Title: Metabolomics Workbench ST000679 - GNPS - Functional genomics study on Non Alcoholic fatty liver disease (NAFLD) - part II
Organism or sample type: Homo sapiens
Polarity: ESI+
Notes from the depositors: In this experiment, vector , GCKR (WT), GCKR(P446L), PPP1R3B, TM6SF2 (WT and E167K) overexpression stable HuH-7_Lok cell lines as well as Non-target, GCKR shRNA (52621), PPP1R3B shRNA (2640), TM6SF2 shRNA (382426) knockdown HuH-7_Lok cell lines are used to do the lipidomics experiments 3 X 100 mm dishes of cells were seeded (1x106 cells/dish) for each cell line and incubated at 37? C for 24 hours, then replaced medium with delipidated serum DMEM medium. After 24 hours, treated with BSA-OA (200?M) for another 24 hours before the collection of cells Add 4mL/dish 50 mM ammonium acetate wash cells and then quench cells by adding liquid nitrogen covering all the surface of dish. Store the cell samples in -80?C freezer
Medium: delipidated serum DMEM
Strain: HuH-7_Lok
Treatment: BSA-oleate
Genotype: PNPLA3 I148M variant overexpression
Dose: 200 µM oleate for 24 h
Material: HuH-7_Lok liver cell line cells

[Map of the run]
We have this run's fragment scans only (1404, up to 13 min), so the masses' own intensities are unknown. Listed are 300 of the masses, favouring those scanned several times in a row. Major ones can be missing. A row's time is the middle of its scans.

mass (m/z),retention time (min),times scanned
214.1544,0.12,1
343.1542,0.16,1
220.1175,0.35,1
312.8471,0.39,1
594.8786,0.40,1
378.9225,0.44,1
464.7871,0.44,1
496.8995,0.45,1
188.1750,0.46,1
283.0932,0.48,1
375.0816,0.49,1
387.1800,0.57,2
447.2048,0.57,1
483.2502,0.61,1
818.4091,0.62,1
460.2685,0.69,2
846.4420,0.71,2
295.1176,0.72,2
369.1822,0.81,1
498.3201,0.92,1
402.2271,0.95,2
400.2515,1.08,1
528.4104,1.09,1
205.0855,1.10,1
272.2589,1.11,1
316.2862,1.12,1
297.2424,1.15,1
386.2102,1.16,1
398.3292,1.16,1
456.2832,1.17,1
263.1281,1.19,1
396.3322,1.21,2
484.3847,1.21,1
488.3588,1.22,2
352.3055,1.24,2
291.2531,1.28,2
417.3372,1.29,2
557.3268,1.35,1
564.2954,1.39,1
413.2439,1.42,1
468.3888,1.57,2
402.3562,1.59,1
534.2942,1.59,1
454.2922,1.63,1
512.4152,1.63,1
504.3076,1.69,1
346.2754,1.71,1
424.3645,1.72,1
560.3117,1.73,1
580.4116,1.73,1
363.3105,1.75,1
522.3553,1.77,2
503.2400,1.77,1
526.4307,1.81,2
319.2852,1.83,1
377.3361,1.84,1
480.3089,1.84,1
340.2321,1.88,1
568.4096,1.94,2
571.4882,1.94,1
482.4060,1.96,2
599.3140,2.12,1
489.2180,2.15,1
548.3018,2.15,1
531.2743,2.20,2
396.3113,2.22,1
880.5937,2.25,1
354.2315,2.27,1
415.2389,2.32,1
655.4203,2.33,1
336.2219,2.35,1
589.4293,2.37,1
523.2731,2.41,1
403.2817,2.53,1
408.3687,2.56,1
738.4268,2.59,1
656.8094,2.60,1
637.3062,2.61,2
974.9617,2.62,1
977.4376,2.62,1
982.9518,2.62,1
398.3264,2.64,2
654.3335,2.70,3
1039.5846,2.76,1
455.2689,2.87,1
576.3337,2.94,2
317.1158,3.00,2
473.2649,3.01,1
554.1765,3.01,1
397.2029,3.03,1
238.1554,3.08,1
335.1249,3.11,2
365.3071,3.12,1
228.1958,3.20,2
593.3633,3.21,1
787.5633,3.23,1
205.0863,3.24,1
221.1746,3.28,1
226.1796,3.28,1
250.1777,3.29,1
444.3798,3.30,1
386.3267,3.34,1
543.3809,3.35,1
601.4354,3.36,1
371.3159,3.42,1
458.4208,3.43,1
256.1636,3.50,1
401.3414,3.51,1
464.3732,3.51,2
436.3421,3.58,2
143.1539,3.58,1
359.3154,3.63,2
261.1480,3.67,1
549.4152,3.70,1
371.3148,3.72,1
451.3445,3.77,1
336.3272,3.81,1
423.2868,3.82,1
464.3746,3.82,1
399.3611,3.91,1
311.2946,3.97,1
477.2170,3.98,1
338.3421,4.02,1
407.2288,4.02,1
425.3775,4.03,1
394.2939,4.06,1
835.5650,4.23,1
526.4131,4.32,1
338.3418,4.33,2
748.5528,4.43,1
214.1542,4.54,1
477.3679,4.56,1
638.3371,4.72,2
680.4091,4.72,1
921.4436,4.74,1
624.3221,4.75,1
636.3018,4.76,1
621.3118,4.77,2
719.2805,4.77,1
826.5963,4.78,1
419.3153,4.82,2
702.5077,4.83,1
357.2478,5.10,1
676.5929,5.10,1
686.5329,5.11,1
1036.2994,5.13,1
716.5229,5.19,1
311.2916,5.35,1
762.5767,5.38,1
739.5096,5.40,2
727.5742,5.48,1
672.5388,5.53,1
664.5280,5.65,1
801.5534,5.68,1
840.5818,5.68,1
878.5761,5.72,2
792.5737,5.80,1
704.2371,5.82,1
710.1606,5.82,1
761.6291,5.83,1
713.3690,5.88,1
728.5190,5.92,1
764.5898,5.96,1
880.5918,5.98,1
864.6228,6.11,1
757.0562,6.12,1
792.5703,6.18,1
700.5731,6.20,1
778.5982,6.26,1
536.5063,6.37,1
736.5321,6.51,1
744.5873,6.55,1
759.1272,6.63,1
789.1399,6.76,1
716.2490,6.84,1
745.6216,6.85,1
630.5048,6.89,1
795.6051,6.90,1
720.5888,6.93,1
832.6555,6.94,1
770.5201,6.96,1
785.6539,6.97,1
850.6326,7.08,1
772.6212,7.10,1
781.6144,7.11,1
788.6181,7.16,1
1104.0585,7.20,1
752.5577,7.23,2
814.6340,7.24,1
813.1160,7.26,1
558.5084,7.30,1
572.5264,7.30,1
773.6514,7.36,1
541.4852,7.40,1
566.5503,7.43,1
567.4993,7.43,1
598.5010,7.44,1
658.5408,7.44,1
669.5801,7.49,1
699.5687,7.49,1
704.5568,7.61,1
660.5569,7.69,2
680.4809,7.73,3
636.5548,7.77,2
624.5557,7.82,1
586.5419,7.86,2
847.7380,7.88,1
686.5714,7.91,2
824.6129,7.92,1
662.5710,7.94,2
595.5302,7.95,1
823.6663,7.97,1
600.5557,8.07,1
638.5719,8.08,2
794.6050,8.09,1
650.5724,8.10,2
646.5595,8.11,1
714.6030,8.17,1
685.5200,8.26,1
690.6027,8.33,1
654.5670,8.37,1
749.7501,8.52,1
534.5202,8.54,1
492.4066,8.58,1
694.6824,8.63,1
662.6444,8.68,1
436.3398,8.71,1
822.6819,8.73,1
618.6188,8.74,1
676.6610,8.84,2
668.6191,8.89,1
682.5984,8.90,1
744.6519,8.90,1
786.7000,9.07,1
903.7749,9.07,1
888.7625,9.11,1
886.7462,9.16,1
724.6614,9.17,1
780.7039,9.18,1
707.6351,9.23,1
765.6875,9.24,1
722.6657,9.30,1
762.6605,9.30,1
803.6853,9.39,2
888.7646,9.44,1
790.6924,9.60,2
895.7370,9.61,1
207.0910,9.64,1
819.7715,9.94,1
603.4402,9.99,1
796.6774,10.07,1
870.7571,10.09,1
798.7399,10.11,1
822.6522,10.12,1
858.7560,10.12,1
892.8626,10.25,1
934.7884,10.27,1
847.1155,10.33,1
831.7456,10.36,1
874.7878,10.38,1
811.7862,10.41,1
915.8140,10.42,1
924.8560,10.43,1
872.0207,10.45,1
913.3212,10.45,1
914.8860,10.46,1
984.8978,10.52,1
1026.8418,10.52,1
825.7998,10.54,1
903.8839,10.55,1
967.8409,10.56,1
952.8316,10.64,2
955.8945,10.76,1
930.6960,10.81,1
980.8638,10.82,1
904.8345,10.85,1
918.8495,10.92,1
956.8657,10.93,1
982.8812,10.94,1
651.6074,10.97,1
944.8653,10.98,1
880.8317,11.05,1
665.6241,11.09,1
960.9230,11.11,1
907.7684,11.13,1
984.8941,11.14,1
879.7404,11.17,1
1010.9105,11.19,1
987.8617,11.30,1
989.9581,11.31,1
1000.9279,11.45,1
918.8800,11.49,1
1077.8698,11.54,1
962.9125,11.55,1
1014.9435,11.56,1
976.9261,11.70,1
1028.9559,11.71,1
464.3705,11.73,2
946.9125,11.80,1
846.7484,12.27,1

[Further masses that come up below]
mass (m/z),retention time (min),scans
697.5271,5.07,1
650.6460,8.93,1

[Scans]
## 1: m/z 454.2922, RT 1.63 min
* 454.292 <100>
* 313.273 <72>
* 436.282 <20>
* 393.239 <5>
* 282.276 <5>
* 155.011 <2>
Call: Fragments are those of a lysophosphatidylethanolamine. Mass fits LPE 16:0, C21H44NO7P, as [M+H]+.
Peak assignments:
313.273 = C19H37O3+
393.239 = C19H38O6P+
436.282 = C21H43NO6P+
454.292 = precursor

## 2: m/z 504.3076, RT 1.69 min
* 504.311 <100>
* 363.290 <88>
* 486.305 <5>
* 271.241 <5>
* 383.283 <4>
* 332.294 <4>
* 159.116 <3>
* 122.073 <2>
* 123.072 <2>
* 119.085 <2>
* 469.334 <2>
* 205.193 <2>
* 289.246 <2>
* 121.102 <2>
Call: Lipid: LPE 20:3 (C25H46NO7P, [M+H]+).
Peak assignments:
271.241 = C20H31+
332.294 = C22H38NO+
363.290 = C23H39O3+
504.311 = precursor

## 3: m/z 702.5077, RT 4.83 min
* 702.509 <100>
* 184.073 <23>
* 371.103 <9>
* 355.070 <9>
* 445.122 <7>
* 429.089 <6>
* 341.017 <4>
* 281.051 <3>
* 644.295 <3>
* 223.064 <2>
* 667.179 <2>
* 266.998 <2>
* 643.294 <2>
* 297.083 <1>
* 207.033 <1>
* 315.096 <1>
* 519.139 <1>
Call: [M+H]+ of PC 30:2, C38H72NO8P (rule-based lipid annotation).
Peak assignments:
184.073 = C5H15NO4P+
702.509 = precursor

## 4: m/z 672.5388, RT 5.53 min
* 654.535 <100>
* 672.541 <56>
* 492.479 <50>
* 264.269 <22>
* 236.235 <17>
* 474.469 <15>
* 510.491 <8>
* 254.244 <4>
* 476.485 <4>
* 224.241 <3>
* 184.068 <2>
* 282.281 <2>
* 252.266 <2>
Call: Likely the lipid HexCer 32:1;O2 (C38H73NO8, [M+H]+). Estimated probability 0.79.
Peak assignments:
264.269 = C18H34N+
474.469 = C32H60NO+
476.485 = C32H62NO+
492.479 = C32H62NO2+
510.491 = C32H64NO3+
654.535 = C38H72NO7+
672.541 = precursor

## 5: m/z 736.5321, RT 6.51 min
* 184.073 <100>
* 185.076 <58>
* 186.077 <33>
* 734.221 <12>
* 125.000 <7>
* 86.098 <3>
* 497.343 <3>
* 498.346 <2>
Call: ether phosphatidylcholine; PC O-34:6; C42H74NO7P; [M+H]+.
Peak assignments:
125.000 = C2H6O4P+
184.073 = C5H15NO4P+

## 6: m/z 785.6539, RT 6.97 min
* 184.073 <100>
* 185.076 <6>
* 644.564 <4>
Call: [M+H]+ of SM 40:2;O2, C45H89N2O6P. Estimated probability 0.94.
Peak assignments:
184.073 = C5H15NO4P+

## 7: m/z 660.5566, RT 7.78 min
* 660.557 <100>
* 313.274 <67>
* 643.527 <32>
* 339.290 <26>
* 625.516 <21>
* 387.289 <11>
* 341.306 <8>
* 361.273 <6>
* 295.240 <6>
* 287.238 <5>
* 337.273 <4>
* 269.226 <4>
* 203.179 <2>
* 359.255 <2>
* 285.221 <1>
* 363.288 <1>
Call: Fragments are those of a diacylglycerol. Mass fits DG 38:5, C41H70O5, as [M+NH4]+.
Peak assignments:
269.226 = C20H29+
287.238 = C20H31O+
295.240 = C22H31+
313.274 = C19H37O3+
337.273 = C21H37O3+
339.290 = C21H39O3+
341.306 = C21H41O3+
361.273 = C23H37O3+
387.289 = C25H39O3+
625.516 = C41H69O4+
643.527 = C41H71O5+
660.557 = precursor

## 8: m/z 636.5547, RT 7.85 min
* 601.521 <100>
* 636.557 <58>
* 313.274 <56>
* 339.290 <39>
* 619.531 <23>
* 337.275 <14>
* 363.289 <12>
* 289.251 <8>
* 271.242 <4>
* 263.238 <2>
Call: DG 36:3, C39H70O5, [M+NH4]+; diacylglycerol by its class-specific fragments. Sum composition; the individual chains are not resolved.
Peak assignments:
289.251 = C20H33O+
313.274 = C19H37O3+
337.275 = C21H37O3+
339.290 = C21H39O3+
363.289 = C23H39O3+
601.521 = C39H69O4+
619.531 = C39H71O5+
636.557 = precursor

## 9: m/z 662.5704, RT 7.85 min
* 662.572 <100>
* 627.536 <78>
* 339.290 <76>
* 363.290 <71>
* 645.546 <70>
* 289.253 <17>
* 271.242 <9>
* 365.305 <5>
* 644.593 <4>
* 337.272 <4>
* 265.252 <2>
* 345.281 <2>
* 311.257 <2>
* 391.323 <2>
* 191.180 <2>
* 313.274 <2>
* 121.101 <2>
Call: diacylglycerol; DG 18:1_20:3; C41H72O5; [M+NH4]+.
Peak assignments:
271.242 = C20H31+
289.253 = C20H33O+
337.272 = C21H37O3+
339.290 = C21H39O3+
363.290 = C23H39O3+
365.305 = C23H41O3+
627.536 = C41H71O4+
645.546 = C41H73O5+
662.572 = precursor

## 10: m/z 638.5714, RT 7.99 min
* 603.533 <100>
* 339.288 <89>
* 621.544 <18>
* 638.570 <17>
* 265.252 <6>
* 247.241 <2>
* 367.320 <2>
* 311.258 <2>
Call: Fragments are those of a diacylglycerol. Mass fits DG 18:1_18:1, C39H72O5, as [M+NH4]+.
Peak assignments:
265.252 = C18H33O+
339.288 = C21H39O3+
603.533 = C39H71O4+
621.544 = C39H73O5+
638.570 = precursor

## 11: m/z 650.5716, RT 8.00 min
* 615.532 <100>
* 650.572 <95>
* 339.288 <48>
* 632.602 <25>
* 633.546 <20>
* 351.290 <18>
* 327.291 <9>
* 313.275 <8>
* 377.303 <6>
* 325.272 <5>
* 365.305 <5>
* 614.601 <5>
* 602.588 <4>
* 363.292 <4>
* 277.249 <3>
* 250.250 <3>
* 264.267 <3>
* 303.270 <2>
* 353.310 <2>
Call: Fragments are those of a diacylglycerol. Mass fits DG 37:3, C40H72O5, as [M+NH4]+.
Peak assignments:
313.275 = C19H37O3+
325.272 = C20H37O3+
327.291 = C20H39O3+
339.288 = C21H39O3+
351.290 = C22H39O3+
365.305 = C23H41O3+
377.303 = C24H41O3+
615.532 = C40H71O4+
633.546 = C40H73O5+
650.572 = precursor

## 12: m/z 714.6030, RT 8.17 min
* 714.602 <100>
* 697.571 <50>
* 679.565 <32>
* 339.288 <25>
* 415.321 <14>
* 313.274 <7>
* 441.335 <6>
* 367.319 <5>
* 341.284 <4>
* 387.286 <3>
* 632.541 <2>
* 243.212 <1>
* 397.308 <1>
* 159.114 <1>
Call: Lipid: DG 42:6 (C45H76O5, [M+NH4]+).
Peak assignments:
313.274 = C19H37O3+
339.288 = C21H39O3+
341.284 = C24H37O+
367.319 = C23H43O3+
415.321 = C27H43O3+
441.335 = C29H45O3+
679.565 = C45H75O4+
714.602 = precursor

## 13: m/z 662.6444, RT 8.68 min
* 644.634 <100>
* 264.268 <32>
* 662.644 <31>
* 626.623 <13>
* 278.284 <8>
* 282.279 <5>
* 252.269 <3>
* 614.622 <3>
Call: [M+H]+ of Cer 18:1;O2/25:1, C43H83NO3 (rule-based lipid annotation).
Peak assignments:
264.268 = C18H34N+
278.284 = C19H36N+
282.279 = C18H36NO+
626.623 = C43H80NO+
644.634 = C43H82NO2+
662.644 = precursor

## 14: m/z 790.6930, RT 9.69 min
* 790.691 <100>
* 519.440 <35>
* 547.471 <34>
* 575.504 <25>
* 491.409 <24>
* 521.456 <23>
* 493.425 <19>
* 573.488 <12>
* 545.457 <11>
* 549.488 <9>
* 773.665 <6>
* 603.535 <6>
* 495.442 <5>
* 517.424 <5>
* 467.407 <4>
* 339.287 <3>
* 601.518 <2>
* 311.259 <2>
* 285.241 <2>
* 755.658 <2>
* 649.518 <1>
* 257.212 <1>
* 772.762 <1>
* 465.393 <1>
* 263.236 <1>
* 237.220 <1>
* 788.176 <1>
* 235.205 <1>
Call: Lipid: TG 46:3 (C49H88O6, [M+NH4]+).
Peak assignments:
285.241 = C17H33O3+
311.259 = C19H35O3+
339.287 = C21H39O3+
467.407 = C29H55O4+
491.409 = C31H55O4+
493.425 = C31H57O4+
495.442 = C31H59O4+
517.424 = C33H57O4+
519.440 = C33H59O4+
521.456 = C33H61O4+
545.457 = C35H61O4+
547.471 = C35H63O4+
549.488 = C35H65O4+
573.488 = C37H65O4+
575.504 = C37H67O4+
601.518 = C39H69O4+
603.535 = C39H71O4+
755.658 = C49H87O5+
773.665 = C49H89O6+
790.691 = precursor

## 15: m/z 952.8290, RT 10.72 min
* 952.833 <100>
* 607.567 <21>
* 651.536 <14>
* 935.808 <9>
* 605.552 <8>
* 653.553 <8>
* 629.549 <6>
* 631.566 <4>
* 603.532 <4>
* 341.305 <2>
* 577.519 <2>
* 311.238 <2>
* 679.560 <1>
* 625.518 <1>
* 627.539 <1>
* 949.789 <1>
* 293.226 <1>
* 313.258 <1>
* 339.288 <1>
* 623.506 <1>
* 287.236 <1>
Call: Level 3: TG 58:6 | C61H106O6 | [M+NH4]+. Sum composition; the individual chains are not resolved.
Peak assignments:
293.226 = C22H29+
311.238 = C22H31O+
341.305 = C21H41O3+
577.519 = C37H69O4+
603.532 = C39H71O4+
605.552 = C39H73O4+
607.567 = C39H75O4+
625.518 = C41H69O4+
629.549 = C41H73O4+
631.566 = C41H75O4+
651.536 = C43H71O4+
653.553 = C43H73O4+
935.808 = C61H107O6+
952.833 = precursor

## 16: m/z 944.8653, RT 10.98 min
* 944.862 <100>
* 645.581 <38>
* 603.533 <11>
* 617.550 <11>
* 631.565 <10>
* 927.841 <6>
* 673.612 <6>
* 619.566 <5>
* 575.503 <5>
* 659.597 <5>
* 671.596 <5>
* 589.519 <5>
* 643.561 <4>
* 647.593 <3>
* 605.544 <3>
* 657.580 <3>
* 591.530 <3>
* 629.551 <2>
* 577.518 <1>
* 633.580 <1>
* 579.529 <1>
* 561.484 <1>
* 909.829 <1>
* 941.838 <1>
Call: Lipid: TG 57:3 (C60H110O6, [M+NH4]+).
Peak assignments:
575.503 = C37H67O4+
589.519 = C38H69O4+
591.530 = C38H71O4+
603.533 = C39H71O4+
617.550 = C40H73O4+
619.566 = C40H75O4+
629.551 = C41H73O4+
631.565 = C41H75O4+
645.581 = C42H77O4+
647.593 = C42H79O4+
657.580 = C43H77O4+
659.597 = C43H79O4+
671.596 = C44H79O4+
673.612 = C44H81O4+
927.841 = C60H111O6+
944.862 = precursor

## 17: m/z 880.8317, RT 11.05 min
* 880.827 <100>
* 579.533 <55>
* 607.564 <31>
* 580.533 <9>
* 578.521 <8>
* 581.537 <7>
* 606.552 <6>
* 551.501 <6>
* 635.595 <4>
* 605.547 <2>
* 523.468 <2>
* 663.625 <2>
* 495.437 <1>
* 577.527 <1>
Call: Level 3: TG 52:0 | C55H106O6 | [M+NH4]+.
Peak assignments:
551.501 = C35H67O4+
579.533 = C37H71O4+
607.564 = C39H75O4+
635.595 = C41H79O4+
880.827 = precursor

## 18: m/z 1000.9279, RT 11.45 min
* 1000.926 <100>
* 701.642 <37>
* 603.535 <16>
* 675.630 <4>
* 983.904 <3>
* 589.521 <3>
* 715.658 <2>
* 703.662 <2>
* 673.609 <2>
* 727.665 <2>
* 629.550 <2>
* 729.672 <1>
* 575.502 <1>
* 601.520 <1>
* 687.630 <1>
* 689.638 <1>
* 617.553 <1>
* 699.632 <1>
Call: Level 3: TG 61:3 | C64H118O6 | [M+NH4]+.
Peak assignments:
589.521 = C38H69O4+
603.535 = C39H71O4+
629.550 = C41H73O4+
673.609 = C44H81O4+
675.630 = C44H83O4+
701.642 = C46H85O4+
703.662 = C46H87O4+
715.658 = C47H87O4+
727.665 = C48H87O4+
729.672 = C48H89O4+
983.904 = C64H119O6+
1000.926 = precursor

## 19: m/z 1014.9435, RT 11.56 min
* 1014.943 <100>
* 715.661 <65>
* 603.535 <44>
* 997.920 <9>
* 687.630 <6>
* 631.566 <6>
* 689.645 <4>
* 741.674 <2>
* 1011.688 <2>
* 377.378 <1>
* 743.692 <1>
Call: triacylglycerol; TG 62:3; C65H120O6; [M+NH4]+.
Peak assignments:
603.535 = C39H71O4+
631.566 = C41H75O4+
687.630 = C45H83O4+
689.645 = C45H85O4+
715.661 = C47H87O4+
997.920 = C65H121O6+
1014.943 = precursor

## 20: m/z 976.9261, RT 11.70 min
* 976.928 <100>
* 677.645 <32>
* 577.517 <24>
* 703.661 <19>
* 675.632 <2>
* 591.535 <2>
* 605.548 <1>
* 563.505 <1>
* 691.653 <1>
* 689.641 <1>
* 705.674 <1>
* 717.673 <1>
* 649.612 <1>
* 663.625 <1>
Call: [M+NH4]+ of TG 59:1, C62H118O6 (rule-based lipid annotation). Only the total of carbons and double bonds is known.
Peak assignments:
563.505 = C36H67O4+
577.517 = C37H69O4+
591.535 = C38H71O4+
605.548 = C39H73O4+
675.632 = C44H83O4+
677.645 = C44H85O4+
703.661 = C46H87O4+
976.928 = precursor

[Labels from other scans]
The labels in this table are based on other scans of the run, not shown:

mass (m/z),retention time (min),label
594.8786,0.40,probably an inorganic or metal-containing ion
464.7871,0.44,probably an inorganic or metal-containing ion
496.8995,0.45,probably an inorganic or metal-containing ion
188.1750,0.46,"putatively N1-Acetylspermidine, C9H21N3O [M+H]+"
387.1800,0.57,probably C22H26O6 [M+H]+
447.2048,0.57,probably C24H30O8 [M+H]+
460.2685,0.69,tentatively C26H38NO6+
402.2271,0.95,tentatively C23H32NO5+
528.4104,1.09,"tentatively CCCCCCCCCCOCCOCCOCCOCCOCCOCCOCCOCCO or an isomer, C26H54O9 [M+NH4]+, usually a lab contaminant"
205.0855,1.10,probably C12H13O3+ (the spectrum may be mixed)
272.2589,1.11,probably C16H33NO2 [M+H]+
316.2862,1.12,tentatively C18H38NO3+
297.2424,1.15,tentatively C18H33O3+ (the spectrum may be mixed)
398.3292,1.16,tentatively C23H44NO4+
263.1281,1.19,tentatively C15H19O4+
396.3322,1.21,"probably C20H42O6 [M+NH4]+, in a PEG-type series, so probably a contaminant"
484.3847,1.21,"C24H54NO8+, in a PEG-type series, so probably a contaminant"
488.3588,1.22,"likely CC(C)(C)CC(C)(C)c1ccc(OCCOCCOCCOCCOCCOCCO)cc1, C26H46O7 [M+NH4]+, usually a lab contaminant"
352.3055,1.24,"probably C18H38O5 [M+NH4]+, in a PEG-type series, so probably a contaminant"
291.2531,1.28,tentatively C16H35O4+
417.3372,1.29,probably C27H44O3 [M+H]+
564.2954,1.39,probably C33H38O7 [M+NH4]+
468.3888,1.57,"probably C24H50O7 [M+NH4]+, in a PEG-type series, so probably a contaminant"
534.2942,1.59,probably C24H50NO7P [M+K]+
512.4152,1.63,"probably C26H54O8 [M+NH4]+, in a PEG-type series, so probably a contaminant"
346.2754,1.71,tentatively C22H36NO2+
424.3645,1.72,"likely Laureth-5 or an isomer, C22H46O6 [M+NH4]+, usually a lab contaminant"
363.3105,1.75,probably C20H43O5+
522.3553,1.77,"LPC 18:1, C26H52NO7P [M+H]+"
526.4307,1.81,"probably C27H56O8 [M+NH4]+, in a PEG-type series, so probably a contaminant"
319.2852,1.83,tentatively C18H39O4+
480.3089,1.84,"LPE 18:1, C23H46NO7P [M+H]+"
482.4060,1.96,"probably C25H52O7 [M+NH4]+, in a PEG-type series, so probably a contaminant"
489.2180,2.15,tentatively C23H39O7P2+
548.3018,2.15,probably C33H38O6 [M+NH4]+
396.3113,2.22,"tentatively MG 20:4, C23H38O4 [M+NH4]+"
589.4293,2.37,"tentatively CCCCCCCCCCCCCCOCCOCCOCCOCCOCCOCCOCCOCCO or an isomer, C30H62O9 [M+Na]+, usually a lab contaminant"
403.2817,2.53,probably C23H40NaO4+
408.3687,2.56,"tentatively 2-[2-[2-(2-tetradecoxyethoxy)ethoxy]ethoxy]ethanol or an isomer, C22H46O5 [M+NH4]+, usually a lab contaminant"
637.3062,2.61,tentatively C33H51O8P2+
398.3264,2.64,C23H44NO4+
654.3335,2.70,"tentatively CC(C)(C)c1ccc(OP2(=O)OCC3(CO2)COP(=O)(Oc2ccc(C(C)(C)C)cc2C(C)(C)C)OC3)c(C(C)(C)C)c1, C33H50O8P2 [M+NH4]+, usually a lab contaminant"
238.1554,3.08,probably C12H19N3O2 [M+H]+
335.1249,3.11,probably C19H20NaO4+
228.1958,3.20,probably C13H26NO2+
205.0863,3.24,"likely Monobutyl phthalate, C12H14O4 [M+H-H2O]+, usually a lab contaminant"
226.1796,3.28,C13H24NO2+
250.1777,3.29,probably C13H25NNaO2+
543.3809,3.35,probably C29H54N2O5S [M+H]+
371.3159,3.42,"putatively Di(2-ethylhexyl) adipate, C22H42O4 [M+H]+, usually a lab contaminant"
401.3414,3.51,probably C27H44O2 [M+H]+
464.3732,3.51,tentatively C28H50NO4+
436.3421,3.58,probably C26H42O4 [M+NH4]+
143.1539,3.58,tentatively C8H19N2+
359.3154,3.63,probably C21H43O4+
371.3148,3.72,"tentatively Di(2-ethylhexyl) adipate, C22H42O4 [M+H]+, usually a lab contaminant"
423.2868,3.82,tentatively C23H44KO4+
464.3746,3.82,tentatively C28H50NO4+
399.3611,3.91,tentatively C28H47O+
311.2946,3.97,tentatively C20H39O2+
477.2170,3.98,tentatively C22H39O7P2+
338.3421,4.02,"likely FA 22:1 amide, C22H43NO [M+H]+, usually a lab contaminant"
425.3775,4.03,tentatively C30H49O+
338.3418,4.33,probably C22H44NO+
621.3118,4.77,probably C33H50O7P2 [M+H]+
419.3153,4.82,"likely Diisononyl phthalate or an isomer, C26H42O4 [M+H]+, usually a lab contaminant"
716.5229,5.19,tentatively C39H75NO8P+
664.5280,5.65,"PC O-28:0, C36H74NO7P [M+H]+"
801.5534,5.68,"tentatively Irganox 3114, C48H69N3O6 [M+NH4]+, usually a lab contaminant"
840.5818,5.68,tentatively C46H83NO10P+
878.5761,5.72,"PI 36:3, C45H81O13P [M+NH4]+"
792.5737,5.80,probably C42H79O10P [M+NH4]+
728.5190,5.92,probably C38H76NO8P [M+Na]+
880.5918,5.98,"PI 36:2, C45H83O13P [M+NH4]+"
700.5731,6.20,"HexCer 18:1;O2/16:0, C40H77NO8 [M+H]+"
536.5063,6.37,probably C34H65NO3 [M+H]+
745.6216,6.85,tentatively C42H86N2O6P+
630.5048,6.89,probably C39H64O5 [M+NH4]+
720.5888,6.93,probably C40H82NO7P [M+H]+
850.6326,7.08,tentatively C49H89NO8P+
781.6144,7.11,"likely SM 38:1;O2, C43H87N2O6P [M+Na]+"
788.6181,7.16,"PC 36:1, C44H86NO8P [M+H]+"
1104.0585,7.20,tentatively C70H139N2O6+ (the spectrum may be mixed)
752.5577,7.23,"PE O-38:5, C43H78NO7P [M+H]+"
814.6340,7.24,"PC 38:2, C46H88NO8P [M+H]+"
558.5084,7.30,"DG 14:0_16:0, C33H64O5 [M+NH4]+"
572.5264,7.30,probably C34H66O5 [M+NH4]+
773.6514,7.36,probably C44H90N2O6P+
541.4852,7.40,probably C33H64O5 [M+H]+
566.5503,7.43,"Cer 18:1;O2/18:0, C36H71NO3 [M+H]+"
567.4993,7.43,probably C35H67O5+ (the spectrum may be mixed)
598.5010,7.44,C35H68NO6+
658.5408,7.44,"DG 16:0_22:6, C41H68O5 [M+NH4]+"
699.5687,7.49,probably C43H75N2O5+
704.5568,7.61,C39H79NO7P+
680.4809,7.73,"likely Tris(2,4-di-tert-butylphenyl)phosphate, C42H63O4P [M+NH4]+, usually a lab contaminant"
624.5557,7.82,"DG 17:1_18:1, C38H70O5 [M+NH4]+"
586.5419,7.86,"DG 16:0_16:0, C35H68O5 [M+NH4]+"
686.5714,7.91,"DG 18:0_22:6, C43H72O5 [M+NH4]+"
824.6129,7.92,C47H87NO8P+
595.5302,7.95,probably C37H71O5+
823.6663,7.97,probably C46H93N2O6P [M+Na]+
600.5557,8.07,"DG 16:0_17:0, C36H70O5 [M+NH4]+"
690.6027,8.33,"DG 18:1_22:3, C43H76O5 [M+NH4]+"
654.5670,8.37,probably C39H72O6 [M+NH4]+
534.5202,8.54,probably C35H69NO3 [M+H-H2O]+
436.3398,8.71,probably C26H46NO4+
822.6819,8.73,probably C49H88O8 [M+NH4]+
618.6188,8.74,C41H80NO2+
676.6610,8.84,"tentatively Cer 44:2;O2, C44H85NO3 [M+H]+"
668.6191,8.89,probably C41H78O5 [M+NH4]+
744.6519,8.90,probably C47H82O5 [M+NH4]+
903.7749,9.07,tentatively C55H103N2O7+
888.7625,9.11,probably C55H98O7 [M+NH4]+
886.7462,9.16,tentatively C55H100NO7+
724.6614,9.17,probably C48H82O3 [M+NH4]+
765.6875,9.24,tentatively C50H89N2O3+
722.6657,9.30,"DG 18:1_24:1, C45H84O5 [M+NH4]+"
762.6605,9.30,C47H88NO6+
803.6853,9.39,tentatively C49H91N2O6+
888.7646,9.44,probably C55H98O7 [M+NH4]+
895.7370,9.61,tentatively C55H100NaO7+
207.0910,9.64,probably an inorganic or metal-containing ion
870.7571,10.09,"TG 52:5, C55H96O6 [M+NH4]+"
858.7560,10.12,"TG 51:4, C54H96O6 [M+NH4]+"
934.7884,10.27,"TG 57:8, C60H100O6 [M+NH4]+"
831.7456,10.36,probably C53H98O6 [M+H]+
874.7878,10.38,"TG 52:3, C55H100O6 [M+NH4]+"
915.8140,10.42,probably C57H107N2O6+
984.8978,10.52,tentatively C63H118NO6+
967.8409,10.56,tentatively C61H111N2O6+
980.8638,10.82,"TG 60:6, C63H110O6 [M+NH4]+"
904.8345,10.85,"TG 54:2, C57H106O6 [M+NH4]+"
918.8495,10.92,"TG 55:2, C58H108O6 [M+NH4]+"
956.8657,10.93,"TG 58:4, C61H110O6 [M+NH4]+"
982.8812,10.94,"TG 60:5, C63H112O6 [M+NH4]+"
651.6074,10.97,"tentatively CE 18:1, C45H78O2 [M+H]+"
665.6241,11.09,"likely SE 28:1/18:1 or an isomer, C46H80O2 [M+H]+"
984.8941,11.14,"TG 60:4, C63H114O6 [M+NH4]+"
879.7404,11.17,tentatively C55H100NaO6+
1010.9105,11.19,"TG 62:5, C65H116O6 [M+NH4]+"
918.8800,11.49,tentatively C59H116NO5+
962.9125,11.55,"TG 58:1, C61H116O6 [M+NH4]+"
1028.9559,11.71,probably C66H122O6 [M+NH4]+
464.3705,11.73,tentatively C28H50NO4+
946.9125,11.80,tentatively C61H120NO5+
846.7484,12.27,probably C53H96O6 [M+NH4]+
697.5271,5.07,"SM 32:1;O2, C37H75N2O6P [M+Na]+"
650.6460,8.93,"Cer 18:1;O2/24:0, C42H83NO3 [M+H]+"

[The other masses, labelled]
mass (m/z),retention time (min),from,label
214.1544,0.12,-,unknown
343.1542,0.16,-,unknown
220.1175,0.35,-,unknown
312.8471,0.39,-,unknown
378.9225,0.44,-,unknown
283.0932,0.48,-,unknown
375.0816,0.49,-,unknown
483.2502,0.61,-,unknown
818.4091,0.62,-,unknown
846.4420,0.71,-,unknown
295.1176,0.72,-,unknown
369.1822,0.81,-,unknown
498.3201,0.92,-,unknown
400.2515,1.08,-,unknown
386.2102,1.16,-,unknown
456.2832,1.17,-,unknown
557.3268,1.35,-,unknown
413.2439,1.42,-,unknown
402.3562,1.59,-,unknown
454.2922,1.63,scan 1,"LPE 16:0, C21H44NO7P [M+H]+"
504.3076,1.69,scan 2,"LPE 20:3, C25H46NO7P [M+H]+"
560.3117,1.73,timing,probably [M+K]+ of the molecule that gives 522.3553 (LPC 18:1)
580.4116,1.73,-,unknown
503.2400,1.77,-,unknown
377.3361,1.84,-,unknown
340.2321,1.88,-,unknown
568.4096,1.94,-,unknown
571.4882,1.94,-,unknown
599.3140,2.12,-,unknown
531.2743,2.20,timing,probably [M+H]+ of the molecule that gives 548.3018 (C33H38O6)
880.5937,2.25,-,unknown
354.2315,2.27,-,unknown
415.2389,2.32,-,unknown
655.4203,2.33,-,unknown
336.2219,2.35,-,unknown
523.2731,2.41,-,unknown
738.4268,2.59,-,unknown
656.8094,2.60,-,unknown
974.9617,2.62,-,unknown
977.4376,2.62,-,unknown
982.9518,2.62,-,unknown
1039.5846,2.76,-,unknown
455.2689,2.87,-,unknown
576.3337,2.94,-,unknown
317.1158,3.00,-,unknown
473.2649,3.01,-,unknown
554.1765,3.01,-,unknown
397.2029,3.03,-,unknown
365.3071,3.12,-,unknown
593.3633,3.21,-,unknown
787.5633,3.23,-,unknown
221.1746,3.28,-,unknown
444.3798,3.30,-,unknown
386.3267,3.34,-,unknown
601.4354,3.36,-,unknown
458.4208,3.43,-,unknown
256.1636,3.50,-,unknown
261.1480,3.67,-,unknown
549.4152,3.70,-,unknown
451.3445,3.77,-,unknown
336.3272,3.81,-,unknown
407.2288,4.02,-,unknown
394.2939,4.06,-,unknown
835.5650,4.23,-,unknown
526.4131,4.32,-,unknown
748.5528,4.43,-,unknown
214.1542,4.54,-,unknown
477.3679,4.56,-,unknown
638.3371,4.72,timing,probably [M+NH4]+ of the molecule that gives 621.3118 (C33H50O7P2)
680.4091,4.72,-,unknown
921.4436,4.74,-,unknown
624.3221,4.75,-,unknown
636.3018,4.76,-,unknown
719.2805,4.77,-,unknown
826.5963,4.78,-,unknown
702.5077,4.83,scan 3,"PC 30:2, C38H72NO8P [M+H]+"
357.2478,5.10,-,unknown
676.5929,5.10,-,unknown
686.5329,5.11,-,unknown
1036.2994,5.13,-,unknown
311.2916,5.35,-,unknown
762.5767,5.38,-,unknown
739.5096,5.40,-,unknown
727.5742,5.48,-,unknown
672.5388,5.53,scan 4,"likely HexCer 32:1;O2, C38H73NO8 [M+H]+"
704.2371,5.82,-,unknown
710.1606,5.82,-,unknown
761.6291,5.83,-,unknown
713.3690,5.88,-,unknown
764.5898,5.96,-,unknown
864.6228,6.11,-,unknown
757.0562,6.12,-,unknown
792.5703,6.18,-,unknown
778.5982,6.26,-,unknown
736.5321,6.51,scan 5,"PC O-34:6, C42H74NO7P [M+H]+"
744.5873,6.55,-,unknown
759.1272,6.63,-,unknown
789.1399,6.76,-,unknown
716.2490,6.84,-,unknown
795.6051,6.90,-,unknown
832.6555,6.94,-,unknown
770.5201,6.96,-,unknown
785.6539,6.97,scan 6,"SM 40:2;O2, C45H89N2O6P [M+H]+"
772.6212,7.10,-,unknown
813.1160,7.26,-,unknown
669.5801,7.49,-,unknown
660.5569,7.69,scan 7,"DG 38:5, C41H70O5 [M+NH4]+"
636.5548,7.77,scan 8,"DG 36:3, C39H70O5 [M+NH4]+"
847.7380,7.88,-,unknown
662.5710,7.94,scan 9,"DG 18:1_20:3, C41H72O5 [M+NH4]+"
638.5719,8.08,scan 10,"DG 18:1_18:1, C39H72O5 [M+NH4]+"
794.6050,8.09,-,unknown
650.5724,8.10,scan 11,"DG 37:3, C40H72O5 [M+NH4]+"
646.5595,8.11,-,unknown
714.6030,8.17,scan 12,"DG 42:6, C45H76O5 [M+NH4]+"
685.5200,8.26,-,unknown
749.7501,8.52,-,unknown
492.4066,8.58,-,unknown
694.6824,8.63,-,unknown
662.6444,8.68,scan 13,"Cer 18:1;O2/25:1, C43H83NO3 [M+H]+"
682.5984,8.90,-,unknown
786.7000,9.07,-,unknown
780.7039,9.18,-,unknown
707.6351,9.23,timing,probably [M+H]+ of the molecule that gives 724.6614 (C48H82O3)
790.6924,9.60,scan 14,"TG 46:3, C49H88O6 [M+NH4]+"
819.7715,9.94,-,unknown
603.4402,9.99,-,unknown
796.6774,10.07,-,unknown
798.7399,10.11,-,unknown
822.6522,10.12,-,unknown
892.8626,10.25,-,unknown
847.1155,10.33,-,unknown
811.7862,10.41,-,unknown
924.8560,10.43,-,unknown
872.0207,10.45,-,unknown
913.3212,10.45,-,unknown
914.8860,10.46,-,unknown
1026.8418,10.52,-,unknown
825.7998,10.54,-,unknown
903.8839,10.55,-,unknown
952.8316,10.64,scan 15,"TG 58:6, C61H106O6 [M+NH4]+"
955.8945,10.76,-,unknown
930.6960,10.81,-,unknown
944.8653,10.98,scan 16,"TG 57:3, C60H110O6 [M+NH4]+"
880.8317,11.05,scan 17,"TG 52:0, C55H106O6 [M+NH4]+"
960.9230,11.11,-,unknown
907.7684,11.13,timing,probably [M+2Na-H]+ of the molecule that gives 880.8317 (TG 52:0)
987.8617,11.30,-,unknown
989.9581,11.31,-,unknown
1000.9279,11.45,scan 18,"TG 61:3, C64H118O6 [M+NH4]+"
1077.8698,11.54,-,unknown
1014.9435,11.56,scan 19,"TG 62:3, C65H120O6 [M+NH4]+"
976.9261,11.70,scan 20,"TG 59:1, C62H118O6 [M+NH4]+"

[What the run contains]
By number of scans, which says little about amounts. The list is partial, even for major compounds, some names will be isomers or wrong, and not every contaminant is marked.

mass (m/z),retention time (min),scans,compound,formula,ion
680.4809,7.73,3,"likely Tris(2,4-di-tert-butylphenyl)phosphate, usually a lab contaminant",C42H63O4P,[M+NH4]+
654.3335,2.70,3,"tentatively CC(C)(C)c1ccc(OP2(=O)OCC3(CO2)COP(=O)(Oc2ccc(C(C)(C)C)cc2C(C)(C)C)OC3)c(C(C)(C)C)c1, usually a lab contaminant",C33H50O8P2,[M+NH4]+
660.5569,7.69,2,DG 38:5,C41H70O5,[M+NH4]+
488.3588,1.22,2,"likely CC(C)(C)CC(C)(C)c1ccc(OCCOCCOCCOCCOCCOCCO)cc1, usually a lab contaminant",C26H46O7,[M+NH4]+
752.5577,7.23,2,PE O-38:5,C43H78NO7P,[M+H]+
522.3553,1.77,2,LPC 18:1,C26H52NO7P,[M+H]+
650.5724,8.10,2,DG 37:3,C40H72O5,[M+NH4]+
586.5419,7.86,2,DG 16:0_16:0,C35H68O5,[M+NH4]+
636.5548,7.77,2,DG 36:3,C39H70O5,[M+NH4]+
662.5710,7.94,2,DG 18:1_20:3,C41H72O5,[M+NH4]+
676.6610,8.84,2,tentatively Cer 44:2;O2,C44H85NO3,[M+H]+
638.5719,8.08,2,DG 18:1_18:1,C39H72O5,[M+NH4]+
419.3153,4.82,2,"likely Diisononyl phthalate or an isomer, usually a lab contaminant",C26H42O4,[M+H]+
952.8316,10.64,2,TG 58:6,C61H106O6,[M+NH4]+
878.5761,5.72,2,PI 36:3,C45H81O13P,[M+NH4]+
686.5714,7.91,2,DG 18:0_22:6,C43H72O5,[M+NH4]+
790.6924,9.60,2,TG 46:3,C49H88O6,[M+NH4]+
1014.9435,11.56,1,TG 62:3,C65H120O6,[M+NH4]+
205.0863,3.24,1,"likely Monobutyl phthalate, usually a lab contaminant",C12H14O4,[M+H-H2O]+
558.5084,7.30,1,DG 14:0_16:0,C33H64O5,[M+NH4]+
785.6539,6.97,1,SM 40:2;O2,C45H89N2O6P,[M+H]+
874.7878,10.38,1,TG 52:3,C55H100O6,[M+NH4]+
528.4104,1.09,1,"tentatively CCCCCCCCCCOCCOCCOCCOCCOCCOCCOCCOCCO or an isomer, usually a lab contaminant",C26H54O9,[M+NH4]+
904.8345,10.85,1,TG 54:2,C57H106O6,[M+NH4]+
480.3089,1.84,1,LPE 18:1,C23H46NO7P,[M+H]+
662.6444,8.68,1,Cer 18:1;O2/25:1,C43H83NO3,[M+H]+
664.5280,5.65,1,PC O-28:0,C36H74NO7P,[M+H]+
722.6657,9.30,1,DG 18:1_24:1,C45H84O5,[M+NH4]+
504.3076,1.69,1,LPE 20:3,C25H46NO7P,[M+H]+
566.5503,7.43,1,Cer 18:1;O2/18:0,C36H71NO3,[M+H]+
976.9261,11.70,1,TG 59:1,C62H118O6,[M+NH4]+
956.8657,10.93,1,TG 58:4,C61H110O6,[M+NH4]+
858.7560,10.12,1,TG 51:4,C54H96O6,[M+NH4]+
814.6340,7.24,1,PC 38:2,C46H88NO8P,[M+H]+
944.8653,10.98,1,TG 57:3,C60H110O6,[M+NH4]+
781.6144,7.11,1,likely SM 38:1;O2,C43H87N2O6P,[M+Na]+
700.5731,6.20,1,HexCer 18:1;O2/16:0,C40H77NO8,[M+H]+
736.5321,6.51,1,PC O-34:6,C42H74NO7P,[M+H]+
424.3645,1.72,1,"likely Laureth-5 or an isomer, usually a lab contaminant",C22H46O6,[M+NH4]+
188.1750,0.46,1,putatively N1-Acetylspermidine,C9H21N3O,[M+H]+
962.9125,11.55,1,TG 58:1,C61H116O6,[M+NH4]+
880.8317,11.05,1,TG 52:0,C55H106O6,[M+NH4]+
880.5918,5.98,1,PI 36:2,C45H83O13P,[M+NH4]+
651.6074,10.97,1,tentatively CE 18:1,C45H78O2,[M+H]+
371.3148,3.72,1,"tentatively Di(2-ethylhexyl) adipate, usually a lab contaminant",C22H42O4,[M+H]+
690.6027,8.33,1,DG 18:1_22:3,C43H76O5,[M+NH4]+
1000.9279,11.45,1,TG 61:3,C64H118O6,[M+NH4]+
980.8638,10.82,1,TG 60:6,C63H110O6,[M+NH4]+
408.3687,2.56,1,"tentatively 2-[2-[2-(2-tetradecoxyethoxy)ethoxy]ethoxy]ethanol or an isomer, usually a lab contaminant",C22H46O5,[M+NH4]+
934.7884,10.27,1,TG 57:8,C60H100O6,[M+NH4]+
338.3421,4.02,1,"likely FA 22:1 amide, usually a lab contaminant",C22H43NO,[M+H]+
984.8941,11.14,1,TG 60:4,C63H114O6,[M+NH4]+
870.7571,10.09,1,TG 52:5,C55H96O6,[M+NH4]+
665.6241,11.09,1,likely SE 28:1/18:1 or an isomer,C46H80O2,[M+H]+
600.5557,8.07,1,DG 16:0_17:0,C36H70O5,[M+NH4]+
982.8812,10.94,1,TG 60:5,C63H112O6,[M+NH4]+
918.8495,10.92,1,TG 55:2,C58H108O6,[M+NH4]+
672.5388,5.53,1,likely HexCer 32:1;O2,C38H73NO8,[M+H]+
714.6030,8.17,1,DG 42:6,C45H76O5,[M+NH4]+
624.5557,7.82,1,DG 17:1_18:1,C38H70O5,[M+NH4]+
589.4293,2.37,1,"tentatively CCCCCCCCCCCCCCOCCOCCOCCOCCOCCOCCOCCOCCO or an isomer, usually a lab contaminant",C30H62O9,[M+Na]+
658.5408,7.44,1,DG 16:0_22:6,C41H68O5,[M+NH4]+
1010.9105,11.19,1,TG 62:5,C65H116O6,[M+NH4]+
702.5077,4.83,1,PC 30:2,C38H72NO8P,[M+H]+
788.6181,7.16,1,PC 36:1,C44H86NO8P,[M+H]+
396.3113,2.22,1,tentatively MG 20:4,C23H38O4,[M+NH4]+
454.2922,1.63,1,LPE 16:0,C21H44NO7P,[M+H]+
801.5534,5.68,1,"tentatively Irganox 3114, usually a lab contaminant",C48H69N3O6,[M+NH4]+
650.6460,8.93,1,Cer 18:1;O2/24:0,C42H83NO3,[M+H]+
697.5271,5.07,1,SM 32:1;O2,C37H75N2O6P,[M+Na]+